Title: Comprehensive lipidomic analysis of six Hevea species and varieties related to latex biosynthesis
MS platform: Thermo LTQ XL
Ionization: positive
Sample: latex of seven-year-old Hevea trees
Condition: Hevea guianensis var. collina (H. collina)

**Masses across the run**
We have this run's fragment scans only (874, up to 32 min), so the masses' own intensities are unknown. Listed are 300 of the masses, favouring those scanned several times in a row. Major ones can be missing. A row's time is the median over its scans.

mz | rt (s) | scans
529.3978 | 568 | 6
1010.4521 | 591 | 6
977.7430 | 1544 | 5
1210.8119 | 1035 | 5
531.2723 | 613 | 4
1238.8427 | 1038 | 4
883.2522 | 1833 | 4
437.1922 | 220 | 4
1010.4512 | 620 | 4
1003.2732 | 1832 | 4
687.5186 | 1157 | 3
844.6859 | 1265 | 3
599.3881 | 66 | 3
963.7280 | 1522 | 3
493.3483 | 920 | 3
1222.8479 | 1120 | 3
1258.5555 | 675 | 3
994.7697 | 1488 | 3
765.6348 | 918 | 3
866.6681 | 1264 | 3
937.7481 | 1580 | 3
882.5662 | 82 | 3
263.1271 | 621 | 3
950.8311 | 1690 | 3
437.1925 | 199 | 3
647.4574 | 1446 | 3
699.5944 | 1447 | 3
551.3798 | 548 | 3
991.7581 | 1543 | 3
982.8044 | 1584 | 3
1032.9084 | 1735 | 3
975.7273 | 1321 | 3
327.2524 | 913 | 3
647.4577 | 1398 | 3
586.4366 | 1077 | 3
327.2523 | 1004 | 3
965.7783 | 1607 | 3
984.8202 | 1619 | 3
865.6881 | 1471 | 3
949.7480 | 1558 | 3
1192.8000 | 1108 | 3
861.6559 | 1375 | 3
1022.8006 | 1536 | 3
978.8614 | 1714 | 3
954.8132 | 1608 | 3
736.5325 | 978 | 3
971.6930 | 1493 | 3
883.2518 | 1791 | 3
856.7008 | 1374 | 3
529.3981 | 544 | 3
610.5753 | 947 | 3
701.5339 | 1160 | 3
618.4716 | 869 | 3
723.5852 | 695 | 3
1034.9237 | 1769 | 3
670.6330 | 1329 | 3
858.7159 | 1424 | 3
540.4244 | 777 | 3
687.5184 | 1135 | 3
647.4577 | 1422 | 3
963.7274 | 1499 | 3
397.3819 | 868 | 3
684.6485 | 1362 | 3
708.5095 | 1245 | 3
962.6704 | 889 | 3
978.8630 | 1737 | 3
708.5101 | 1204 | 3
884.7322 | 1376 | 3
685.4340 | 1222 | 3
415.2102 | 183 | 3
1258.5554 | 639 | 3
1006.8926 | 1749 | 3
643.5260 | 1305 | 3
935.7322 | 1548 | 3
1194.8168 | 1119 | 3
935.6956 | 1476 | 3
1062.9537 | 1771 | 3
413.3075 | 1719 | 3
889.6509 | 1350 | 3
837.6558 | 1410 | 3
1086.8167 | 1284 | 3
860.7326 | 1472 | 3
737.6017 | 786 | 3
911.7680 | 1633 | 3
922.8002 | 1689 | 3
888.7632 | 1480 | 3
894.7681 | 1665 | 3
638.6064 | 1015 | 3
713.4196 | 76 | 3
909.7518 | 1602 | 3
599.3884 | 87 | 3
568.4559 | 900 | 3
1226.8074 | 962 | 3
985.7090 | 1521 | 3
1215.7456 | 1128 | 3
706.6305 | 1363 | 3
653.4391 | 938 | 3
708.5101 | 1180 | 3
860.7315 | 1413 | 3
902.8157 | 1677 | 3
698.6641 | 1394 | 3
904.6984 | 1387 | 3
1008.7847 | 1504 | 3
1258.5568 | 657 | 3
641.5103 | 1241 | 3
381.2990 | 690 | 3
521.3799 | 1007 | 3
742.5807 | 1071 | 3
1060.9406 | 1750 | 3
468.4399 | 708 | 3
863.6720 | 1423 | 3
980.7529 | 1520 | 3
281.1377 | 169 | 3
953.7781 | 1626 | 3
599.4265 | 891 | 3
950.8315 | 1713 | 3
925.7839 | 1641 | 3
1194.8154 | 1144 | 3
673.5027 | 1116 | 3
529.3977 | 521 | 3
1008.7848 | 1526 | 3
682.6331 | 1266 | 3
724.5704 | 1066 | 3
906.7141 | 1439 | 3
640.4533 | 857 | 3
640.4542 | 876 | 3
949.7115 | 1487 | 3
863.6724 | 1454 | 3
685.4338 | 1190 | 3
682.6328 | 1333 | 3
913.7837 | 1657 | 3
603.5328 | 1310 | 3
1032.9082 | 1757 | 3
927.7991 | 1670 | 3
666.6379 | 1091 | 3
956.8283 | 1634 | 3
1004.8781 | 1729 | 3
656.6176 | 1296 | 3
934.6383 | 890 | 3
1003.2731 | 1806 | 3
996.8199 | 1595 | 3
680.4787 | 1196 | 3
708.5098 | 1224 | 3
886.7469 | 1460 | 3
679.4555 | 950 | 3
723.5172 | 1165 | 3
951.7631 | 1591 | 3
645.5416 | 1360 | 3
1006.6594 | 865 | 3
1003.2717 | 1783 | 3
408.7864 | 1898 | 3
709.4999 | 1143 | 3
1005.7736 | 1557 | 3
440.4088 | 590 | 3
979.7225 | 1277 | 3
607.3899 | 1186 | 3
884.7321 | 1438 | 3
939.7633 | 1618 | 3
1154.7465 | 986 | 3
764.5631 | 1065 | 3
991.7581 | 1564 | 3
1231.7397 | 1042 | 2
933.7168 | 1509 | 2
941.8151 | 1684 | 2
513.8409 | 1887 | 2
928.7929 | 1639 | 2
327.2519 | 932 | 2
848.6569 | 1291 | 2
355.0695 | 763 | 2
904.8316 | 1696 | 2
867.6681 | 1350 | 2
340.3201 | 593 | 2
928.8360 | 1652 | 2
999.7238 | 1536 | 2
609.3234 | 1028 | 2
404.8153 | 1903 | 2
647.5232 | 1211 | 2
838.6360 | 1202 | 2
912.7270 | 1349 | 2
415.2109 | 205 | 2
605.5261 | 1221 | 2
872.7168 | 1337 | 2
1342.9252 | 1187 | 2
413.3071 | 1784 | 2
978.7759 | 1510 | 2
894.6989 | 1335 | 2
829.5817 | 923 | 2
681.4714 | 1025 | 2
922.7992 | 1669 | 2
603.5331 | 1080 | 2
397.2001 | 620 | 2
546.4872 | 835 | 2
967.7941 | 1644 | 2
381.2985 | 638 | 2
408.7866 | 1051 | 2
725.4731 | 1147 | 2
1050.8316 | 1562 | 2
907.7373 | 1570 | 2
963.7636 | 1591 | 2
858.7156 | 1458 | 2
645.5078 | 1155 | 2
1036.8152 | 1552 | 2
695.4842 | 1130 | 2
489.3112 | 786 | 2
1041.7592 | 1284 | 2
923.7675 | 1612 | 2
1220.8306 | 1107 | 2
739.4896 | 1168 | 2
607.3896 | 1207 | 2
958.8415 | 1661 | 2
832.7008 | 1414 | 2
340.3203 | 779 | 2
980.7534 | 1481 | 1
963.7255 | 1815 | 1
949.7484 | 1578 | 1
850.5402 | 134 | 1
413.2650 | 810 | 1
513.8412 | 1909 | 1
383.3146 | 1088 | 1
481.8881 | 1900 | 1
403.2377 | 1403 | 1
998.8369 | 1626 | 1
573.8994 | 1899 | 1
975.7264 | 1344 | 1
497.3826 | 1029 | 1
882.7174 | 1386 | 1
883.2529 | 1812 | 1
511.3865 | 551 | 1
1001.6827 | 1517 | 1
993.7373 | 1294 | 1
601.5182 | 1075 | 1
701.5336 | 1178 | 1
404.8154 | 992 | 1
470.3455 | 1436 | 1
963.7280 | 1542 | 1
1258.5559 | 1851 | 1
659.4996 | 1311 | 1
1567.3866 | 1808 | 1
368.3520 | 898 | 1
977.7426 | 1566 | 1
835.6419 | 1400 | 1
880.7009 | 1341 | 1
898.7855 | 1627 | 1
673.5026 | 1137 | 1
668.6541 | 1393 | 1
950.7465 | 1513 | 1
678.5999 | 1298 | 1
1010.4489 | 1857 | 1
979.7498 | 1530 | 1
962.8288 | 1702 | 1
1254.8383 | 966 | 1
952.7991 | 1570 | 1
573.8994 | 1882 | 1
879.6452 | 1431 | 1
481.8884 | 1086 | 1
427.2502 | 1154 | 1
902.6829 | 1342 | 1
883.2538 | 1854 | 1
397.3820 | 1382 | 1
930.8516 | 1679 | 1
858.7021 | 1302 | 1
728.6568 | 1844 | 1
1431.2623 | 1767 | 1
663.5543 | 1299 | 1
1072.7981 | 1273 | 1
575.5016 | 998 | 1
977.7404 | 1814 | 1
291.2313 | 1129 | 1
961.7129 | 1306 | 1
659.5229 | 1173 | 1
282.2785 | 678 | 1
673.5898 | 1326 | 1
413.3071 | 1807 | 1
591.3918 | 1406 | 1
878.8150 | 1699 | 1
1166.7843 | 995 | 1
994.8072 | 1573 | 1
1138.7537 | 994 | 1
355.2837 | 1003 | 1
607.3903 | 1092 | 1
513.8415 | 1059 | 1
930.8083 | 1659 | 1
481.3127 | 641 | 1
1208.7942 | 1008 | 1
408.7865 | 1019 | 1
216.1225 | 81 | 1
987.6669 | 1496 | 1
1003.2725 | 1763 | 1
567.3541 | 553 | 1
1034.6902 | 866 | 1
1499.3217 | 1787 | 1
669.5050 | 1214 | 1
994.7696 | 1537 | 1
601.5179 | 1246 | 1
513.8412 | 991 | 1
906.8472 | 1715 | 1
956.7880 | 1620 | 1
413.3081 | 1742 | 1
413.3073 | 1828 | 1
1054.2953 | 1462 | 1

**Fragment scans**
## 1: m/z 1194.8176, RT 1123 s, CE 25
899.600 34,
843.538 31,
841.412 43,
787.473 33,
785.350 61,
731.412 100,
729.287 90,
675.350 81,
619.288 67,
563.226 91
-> C73H108O12, seen as [M+NH4]+; assigned to Antioxidant 1010, CC(C)(C)c1cc(CCC(=O)OCC(COC(=O)CCc2cc(C(C)(C)C)c(O)c(C(C)(C)C)c2)(COC(=O)CCc2cc(C(C)(C)C)c(O)c(C(C)(C)C)c2)COC(=O)CCc2cc(C(C)(C)C)c(O)c(C(C)(C)C)c2)cc(C(C)(C)C)c1O.

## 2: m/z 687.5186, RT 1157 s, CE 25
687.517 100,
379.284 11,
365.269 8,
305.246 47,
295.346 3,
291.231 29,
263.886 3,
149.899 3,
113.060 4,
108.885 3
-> [M+H]+ of C42H70O7; a weak lead is CCCCCc1cc(C)c(CCCCCCCCC(=O)OCC(CO)OC(=O)CCCCCCCCCCc2oc(CCC)c(C)c2C)o1 or something close to it.

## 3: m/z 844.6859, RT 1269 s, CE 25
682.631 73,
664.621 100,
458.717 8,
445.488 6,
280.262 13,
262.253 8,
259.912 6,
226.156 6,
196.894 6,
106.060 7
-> Likely formula C48H93NO10 ([M+H]+, ion C48H94NO10+). Class: Sphingolipids.

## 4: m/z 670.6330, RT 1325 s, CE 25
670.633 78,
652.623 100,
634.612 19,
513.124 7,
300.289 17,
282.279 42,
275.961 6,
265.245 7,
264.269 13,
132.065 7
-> Likely formula C41H83NO5 ([M+H]+, ion C41H84NO5+).

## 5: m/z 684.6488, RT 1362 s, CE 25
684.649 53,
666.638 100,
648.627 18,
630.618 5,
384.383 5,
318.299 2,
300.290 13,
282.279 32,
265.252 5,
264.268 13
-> Tentatively the lipid Cer 42:0;O4 (C42H85NO5, [M+H]+).

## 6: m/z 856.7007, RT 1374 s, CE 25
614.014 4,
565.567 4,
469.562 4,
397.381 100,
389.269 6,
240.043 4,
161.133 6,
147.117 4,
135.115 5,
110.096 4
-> Likely formula C53H90O7 ([M+NH4]+, ion C53H94NO7+). Class: Steroids and steroid derivatives.
Possible structures for C53H90O7 [M+NH4]+ (probability):
CCCCCC=CCC=CCCCCCCCC(=O)OCC1OC(OC2CCC3(C)C(=CCC4C3CCC3(C)C(C(C)CCC(CC)C(C)C)CCC43)C2)C(O)C(O)C1O: 0.29
CCCCCC=CCC=CCCCCCCCC(=O)OC1C(O)C(CO)OC(OC2CCC3(C)C(=CCC4C3CCC3(C)C(C(C)CCC(CC)C(C)C)CCC43)C2)C1O: 0.07
other: 0.64

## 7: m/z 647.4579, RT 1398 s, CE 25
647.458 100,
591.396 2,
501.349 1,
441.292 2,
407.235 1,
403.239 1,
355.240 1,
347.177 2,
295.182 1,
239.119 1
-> Likely formula C42H63O3P ([M+H]+, ion C42H64O3P+).

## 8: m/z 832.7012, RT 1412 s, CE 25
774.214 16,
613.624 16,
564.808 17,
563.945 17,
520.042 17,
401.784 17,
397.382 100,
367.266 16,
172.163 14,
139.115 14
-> [M+NH4]+ of C51H90O7; probably Sitoindoside I, CCCCCCCCCCCCCCCC(=O)OCC1OC(OC2CCC3(C)C(=CCC4C3CCC3(C)C(C(C)CCC(CC)C(C)C)CCC43)C2)C(O)C(O)C1O or a near isomer. Class: Steroids and steroid derivatives.

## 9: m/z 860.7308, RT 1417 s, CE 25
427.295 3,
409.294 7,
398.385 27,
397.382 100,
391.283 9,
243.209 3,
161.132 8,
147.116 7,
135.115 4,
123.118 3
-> Likely formula C53H94O7 ([M+NH4]+, ion C53H98NO7+).

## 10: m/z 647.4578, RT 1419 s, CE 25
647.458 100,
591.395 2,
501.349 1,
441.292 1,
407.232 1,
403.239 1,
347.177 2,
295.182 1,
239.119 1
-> Likely formula C42H63O3P ([M+H]+, ion C42H64O3P+).

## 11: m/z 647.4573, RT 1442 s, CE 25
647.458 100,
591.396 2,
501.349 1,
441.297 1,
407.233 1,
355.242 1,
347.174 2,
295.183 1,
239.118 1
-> Likely formula C42H63O3P ([M+H]+, ion C42H64O3P+).

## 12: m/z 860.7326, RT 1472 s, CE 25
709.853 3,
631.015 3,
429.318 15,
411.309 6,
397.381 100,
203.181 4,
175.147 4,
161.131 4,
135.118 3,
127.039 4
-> CCCCCCCCCCCCCCCCCC(=O)OCC1OC(OC2CCC3(C)C(=CCC4C3CCC3(C)C(C(C)CCC(CC)C(C)C)CCC43)C2)C(O)C(O)C1O or a close isomer (C53H94O7, [M+NH4]+). Class: Steroids and steroid derivatives.
Possible structures for C53H94O7 [M+NH4]+ (probability):
CCCCCCCCCCCCCCCCCC(=O)OCC1OC(OC2CCC3(C)C(=CCC4C3CCC3(C)C(C(C)CCC(CC)C(C)C)CCC43)C2)C(O)C(O)C1O: 0.17
CCCCCCCCCCCCCCCCCC(=O)OC1C(CO)OC(OC2CCC3(C)C(=CCC4C3CCC3(C)C(C(C)CCC(CC)C(C)C)CCC43)C2)C(O)C1O (in silico): 0.03
other: 0.80

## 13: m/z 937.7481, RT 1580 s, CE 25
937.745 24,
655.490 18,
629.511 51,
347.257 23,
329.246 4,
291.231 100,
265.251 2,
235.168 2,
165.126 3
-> Likely formula C59H100O8 ([M+H]+, ion C59H101O8+). Class: Glycerolipids.

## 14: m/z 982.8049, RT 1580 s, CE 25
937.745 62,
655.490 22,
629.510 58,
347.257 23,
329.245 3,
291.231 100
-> Likely formula C61H104O8 ([M+NH4]+, ion C61H108NO8+). Class: Glycerolipids.

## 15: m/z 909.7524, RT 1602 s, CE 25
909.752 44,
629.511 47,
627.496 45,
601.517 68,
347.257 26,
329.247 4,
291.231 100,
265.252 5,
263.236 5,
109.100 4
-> Likely formula C58H100O7 ([M+H]+, ion C58H101O7+). Class: Glycerolipids.
Possible structures for C58H100O7 [M+H]+ (probability):
CCCCCC=CCC=CCCCCCCCC(=O)OC(COC(=O)CCCCCCCC=CCCCCCCCC)COC(=O)CCCCCCCCc1oc(CCCCC)cc1C (in silico): 0.17
other: 0.83

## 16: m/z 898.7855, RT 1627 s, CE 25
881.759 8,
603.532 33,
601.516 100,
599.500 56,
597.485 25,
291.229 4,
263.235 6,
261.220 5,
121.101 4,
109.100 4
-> Level 3: TG 54:5 | C57H100O6 | [M+NH4]+. Sum composition; the individual chains are not resolved.

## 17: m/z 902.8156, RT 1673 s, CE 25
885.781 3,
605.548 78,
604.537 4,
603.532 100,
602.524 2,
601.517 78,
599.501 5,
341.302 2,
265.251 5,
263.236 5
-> [M+NH4]+ of TG 54:3, C57H104O6 (rule-based lipid annotation).

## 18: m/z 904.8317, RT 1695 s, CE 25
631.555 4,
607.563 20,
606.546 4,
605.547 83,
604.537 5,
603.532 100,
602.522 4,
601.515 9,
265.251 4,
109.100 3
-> [M+NH4]+ of TG 54:2, C57H106O6 (rule-based lipid annotation). Only the total of carbons and double bonds is known.

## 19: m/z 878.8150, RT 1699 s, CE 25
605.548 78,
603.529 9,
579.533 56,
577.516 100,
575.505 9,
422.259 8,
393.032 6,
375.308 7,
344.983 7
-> Level 3: TG 52:1 | C55H104O6 | [M+NH4]+. Sum composition; the individual chains are not resolved.

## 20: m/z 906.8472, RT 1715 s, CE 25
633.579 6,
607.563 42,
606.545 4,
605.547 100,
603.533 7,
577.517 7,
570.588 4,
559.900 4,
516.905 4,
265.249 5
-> [M+NH4]+ of TG 54:1, C57H108O6 (rule-based lipid annotation). Sum composition; the individual chains are not resolved.

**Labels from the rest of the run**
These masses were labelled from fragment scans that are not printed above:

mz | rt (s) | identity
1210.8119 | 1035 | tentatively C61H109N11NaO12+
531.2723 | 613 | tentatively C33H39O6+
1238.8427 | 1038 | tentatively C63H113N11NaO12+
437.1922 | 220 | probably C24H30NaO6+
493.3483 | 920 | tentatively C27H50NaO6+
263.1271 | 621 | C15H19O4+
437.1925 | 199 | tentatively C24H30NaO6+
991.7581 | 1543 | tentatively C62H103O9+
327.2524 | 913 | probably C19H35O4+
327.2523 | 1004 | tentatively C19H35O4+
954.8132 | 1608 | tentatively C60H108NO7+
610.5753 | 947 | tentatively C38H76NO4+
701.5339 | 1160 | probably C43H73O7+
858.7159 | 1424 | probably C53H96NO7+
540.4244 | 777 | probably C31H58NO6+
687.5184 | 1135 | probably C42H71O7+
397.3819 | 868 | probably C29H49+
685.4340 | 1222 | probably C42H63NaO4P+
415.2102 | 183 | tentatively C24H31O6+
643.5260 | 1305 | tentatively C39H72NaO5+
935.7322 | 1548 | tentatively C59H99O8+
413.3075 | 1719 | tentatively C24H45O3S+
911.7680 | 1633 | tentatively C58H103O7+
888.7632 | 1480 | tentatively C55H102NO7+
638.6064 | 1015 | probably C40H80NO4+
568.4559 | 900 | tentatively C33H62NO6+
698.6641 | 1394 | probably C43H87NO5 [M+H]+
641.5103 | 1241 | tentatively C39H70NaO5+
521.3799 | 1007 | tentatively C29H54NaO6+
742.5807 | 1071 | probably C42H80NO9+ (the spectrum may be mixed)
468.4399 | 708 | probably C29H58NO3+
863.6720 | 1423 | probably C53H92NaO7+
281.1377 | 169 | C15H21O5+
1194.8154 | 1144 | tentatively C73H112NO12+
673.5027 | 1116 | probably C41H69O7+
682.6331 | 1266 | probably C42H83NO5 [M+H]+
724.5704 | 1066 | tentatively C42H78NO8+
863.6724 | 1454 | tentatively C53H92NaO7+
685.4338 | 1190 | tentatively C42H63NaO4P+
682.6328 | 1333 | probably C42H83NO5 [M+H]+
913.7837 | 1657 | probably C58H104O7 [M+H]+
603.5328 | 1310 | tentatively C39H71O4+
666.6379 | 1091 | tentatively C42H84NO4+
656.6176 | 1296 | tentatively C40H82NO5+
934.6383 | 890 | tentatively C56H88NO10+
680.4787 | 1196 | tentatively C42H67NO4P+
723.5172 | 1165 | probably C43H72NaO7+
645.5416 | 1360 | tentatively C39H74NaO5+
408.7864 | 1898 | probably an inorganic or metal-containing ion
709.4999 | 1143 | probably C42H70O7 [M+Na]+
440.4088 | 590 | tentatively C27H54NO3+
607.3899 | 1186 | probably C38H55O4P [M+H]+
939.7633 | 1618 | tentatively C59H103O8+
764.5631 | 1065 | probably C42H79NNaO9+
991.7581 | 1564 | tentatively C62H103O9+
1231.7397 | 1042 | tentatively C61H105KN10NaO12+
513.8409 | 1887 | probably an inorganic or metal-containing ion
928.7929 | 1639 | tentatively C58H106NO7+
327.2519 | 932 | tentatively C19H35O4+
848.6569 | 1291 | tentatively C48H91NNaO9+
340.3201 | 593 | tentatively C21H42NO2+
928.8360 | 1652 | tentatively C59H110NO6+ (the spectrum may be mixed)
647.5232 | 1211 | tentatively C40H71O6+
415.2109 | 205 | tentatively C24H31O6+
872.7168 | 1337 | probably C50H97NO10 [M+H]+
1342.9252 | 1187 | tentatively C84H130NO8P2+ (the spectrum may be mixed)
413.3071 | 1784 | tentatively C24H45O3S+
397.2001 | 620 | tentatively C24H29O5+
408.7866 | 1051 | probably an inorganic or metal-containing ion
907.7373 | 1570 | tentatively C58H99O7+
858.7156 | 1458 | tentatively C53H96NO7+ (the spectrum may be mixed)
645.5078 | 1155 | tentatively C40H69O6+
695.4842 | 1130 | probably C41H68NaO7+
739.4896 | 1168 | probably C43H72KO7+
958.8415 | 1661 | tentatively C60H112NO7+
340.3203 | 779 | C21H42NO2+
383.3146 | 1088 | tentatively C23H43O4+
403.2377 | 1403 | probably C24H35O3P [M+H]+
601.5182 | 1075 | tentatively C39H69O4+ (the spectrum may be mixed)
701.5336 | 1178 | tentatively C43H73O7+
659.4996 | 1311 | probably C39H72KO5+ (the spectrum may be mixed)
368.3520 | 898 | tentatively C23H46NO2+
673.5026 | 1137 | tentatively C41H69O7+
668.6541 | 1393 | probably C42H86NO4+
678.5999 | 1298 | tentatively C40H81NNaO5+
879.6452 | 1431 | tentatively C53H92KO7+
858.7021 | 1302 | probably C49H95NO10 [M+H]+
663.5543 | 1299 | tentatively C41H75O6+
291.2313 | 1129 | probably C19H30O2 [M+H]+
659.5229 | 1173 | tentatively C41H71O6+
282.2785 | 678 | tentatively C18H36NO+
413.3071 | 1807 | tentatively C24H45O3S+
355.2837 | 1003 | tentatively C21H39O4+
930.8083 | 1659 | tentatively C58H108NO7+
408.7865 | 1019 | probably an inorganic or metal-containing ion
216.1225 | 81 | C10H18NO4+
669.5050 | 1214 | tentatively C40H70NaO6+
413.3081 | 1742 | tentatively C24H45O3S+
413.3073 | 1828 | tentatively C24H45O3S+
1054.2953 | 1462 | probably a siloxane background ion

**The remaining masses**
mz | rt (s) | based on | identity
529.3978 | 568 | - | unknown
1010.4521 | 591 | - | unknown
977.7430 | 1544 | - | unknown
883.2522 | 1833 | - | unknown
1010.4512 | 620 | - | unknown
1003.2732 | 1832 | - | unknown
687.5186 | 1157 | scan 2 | tentatively CCCCCc1cc(C)c(CCCCCCCCC(=O)OCC(CO)OC(=O)CCCCCCCCCCc2oc(CCC)c(C)c2C)o1 or an isomer, C42H70O7 [M+H]+
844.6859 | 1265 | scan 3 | probably C48H93NO10 [M+H]+
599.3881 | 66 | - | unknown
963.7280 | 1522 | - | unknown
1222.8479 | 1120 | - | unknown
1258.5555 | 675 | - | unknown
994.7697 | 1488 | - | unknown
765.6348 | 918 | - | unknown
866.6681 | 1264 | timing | probably [M+Na]+ of the molecule that gives 844.6859 (C48H93NO10)
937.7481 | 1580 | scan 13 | probably C59H100O8 [M+H]+
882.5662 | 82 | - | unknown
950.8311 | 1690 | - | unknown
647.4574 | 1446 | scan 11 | probably C42H63O3P [M+H]+
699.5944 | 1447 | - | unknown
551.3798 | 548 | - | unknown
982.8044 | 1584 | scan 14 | probably C61H104O8 [M+NH4]+
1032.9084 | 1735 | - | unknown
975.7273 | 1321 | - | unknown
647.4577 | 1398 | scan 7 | probably C42H63O3P [M+H]+
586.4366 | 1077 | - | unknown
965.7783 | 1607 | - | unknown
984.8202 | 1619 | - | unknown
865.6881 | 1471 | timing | probably [M+Na]+ of the molecule that gives 860.7326 (C53H94O7)
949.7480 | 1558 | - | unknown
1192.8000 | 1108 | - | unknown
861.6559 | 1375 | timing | probably [M+Na]+ of the molecule that gives 856.7008 (C53H90O7)
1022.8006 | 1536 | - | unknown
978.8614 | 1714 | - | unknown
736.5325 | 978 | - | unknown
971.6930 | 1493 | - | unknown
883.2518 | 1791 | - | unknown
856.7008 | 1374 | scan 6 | probably C53H90O7 [M+NH4]+
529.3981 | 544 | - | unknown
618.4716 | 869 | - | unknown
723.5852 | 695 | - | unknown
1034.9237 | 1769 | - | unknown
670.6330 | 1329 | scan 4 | probably C41H83NO5 [M+H]+
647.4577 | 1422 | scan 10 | probably C42H63O3P [M+H]+
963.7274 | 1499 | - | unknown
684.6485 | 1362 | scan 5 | tentatively Cer 42:0;O4, C42H85NO5 [M+H]+
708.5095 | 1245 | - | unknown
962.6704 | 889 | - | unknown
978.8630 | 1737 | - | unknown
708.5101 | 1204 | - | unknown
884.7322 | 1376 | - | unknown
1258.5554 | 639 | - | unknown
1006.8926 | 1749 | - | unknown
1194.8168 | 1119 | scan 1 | Antioxidant 1010, C73H108O12 [M+NH4]+, usually a lab contaminant
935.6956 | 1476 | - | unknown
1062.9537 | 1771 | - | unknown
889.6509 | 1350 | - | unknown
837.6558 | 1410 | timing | probably [M+Na]+ of the molecule that gives 832.7008 (likely Sitoindoside I or an isomer)
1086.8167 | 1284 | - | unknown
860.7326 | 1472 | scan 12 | CCCCCCCCCCCCCCCCCC(=O)OCC1OC(OC2CCC3(C)C(=CCC4C3CCC3(C)C(C(C)CCC(CC)C(C)C)CCC43)C2)C(O)C(O)C1O or an isomer, C53H94O7 [M+NH4]+
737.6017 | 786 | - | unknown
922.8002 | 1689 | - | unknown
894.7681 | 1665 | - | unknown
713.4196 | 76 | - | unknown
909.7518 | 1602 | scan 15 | probably C58H100O7 [M+H]+
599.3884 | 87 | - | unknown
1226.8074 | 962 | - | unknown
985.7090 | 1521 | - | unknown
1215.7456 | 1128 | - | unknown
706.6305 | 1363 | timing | probably [M+Na]+ of the molecule that gives 684.6485 (tentatively Cer 42:0;O4)
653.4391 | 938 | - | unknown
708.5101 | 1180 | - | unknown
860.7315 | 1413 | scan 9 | probably C53H94O7 [M+NH4]+
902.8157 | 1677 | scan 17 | TG 54:3, C57H104O6 [M+NH4]+
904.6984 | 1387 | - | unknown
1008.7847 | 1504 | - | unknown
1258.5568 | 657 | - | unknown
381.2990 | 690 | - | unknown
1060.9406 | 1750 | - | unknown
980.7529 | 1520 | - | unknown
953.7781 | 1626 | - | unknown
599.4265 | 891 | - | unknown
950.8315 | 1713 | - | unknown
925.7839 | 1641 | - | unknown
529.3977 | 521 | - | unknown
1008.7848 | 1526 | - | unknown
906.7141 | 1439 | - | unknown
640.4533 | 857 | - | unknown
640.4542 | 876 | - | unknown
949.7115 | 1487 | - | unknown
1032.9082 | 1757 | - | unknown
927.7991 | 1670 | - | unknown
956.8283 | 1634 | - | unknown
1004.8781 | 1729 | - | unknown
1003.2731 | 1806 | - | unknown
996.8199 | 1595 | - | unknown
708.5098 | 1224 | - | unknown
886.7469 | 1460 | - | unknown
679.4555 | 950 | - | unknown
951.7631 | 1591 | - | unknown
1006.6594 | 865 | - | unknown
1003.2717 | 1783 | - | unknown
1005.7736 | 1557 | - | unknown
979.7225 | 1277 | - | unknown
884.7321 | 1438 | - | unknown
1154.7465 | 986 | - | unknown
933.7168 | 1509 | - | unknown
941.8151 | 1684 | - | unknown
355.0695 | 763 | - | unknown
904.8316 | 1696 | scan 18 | TG 54:2, C57H106O6 [M+NH4]+
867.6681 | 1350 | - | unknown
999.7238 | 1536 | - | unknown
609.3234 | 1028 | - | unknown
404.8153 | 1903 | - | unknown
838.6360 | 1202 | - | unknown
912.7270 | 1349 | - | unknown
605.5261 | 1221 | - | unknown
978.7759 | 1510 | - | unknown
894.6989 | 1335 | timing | probably [M+Na]+ of the molecule that gives 872.7168 (C50H97NO10)
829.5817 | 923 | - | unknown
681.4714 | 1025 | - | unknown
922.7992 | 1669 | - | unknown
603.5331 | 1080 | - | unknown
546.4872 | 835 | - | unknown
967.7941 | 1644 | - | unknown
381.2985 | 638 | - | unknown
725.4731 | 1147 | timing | probably [M+K]+ of the molecule that gives 709.4999 (C42H70O7)
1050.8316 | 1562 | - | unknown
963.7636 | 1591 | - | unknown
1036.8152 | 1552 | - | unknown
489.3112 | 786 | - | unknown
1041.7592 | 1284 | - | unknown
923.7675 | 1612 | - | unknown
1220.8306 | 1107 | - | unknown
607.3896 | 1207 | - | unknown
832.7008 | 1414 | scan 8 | likely Sitoindoside I or an isomer, C51H90O7 [M+NH4]+
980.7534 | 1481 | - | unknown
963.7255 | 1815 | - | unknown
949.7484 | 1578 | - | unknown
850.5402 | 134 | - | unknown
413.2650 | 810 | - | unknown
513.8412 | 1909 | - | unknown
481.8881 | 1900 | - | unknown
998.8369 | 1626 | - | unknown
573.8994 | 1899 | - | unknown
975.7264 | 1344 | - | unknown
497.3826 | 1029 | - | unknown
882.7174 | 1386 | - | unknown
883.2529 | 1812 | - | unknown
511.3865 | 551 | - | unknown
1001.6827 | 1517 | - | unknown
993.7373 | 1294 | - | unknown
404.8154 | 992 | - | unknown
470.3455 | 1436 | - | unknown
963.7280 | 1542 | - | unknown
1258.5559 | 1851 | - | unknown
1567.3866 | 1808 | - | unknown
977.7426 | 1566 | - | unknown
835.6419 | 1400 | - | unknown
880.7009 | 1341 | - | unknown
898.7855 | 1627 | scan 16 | TG 54:5, C57H100O6 [M+NH4]+
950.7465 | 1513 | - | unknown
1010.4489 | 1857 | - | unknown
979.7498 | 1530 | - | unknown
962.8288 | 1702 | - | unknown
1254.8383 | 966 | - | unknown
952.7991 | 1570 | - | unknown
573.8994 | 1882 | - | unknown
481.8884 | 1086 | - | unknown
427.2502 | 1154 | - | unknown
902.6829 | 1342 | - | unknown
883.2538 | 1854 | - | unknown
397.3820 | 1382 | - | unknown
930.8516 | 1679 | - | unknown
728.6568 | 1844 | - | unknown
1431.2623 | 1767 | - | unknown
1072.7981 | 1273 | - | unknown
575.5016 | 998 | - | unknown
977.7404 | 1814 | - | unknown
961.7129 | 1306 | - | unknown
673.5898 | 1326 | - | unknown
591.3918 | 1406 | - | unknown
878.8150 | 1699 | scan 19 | TG 52:1, C55H104O6 [M+NH4]+
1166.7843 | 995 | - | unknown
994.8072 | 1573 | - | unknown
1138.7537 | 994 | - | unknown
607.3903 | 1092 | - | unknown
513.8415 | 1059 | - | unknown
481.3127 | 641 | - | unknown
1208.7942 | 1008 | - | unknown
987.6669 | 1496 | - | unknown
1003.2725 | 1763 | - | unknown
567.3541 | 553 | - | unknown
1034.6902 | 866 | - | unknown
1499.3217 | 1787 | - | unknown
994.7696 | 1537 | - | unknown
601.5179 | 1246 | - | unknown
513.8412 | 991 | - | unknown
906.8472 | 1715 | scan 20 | TG 54:1, C57H108O6 [M+NH4]+
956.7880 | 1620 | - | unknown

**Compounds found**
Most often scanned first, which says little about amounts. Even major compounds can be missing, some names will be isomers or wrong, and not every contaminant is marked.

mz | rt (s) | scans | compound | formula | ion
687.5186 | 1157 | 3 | tentatively CCCCCc1cc(C)c(CCCCCCCCC(=O)OCC(CO)OC(=O)CCCCCCCCCCc2oc(CCC)c(C)c2C)o1 or an isomer | C42H70O7 | [M+H]+
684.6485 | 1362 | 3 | tentatively Cer 42:0;O4 | C42H85NO5 | [M+H]+
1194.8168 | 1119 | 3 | Antioxidant 1010, usually a lab contaminant | C73H108O12 | [M+NH4]+
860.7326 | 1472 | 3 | CCCCCCCCCCCCCCCCCC(=O)OCC1OC(OC2CCC3(C)C(=CCC4C3CCC3(C)C(C(C)CCC(CC)C(C)C)CCC43)C2)C(O)C(O)C1O or an isomer | C53H94O7 | [M+NH4]+
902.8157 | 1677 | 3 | TG 54:3 | C57H104O6 | [M+NH4]+
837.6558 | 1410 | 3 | likely Sitoindoside I or an isomer | C51H90O7 | probably [M+Na]+
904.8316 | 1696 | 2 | TG 54:2 | C57H106O6 | [M+NH4]+
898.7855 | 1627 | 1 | TG 54:5 | C57H100O6 | [M+NH4]+
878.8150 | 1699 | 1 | TG 52:1 | C55H104O6 | [M+NH4]+
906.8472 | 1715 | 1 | TG 54:1 | C57H108O6 | [M+NH4]+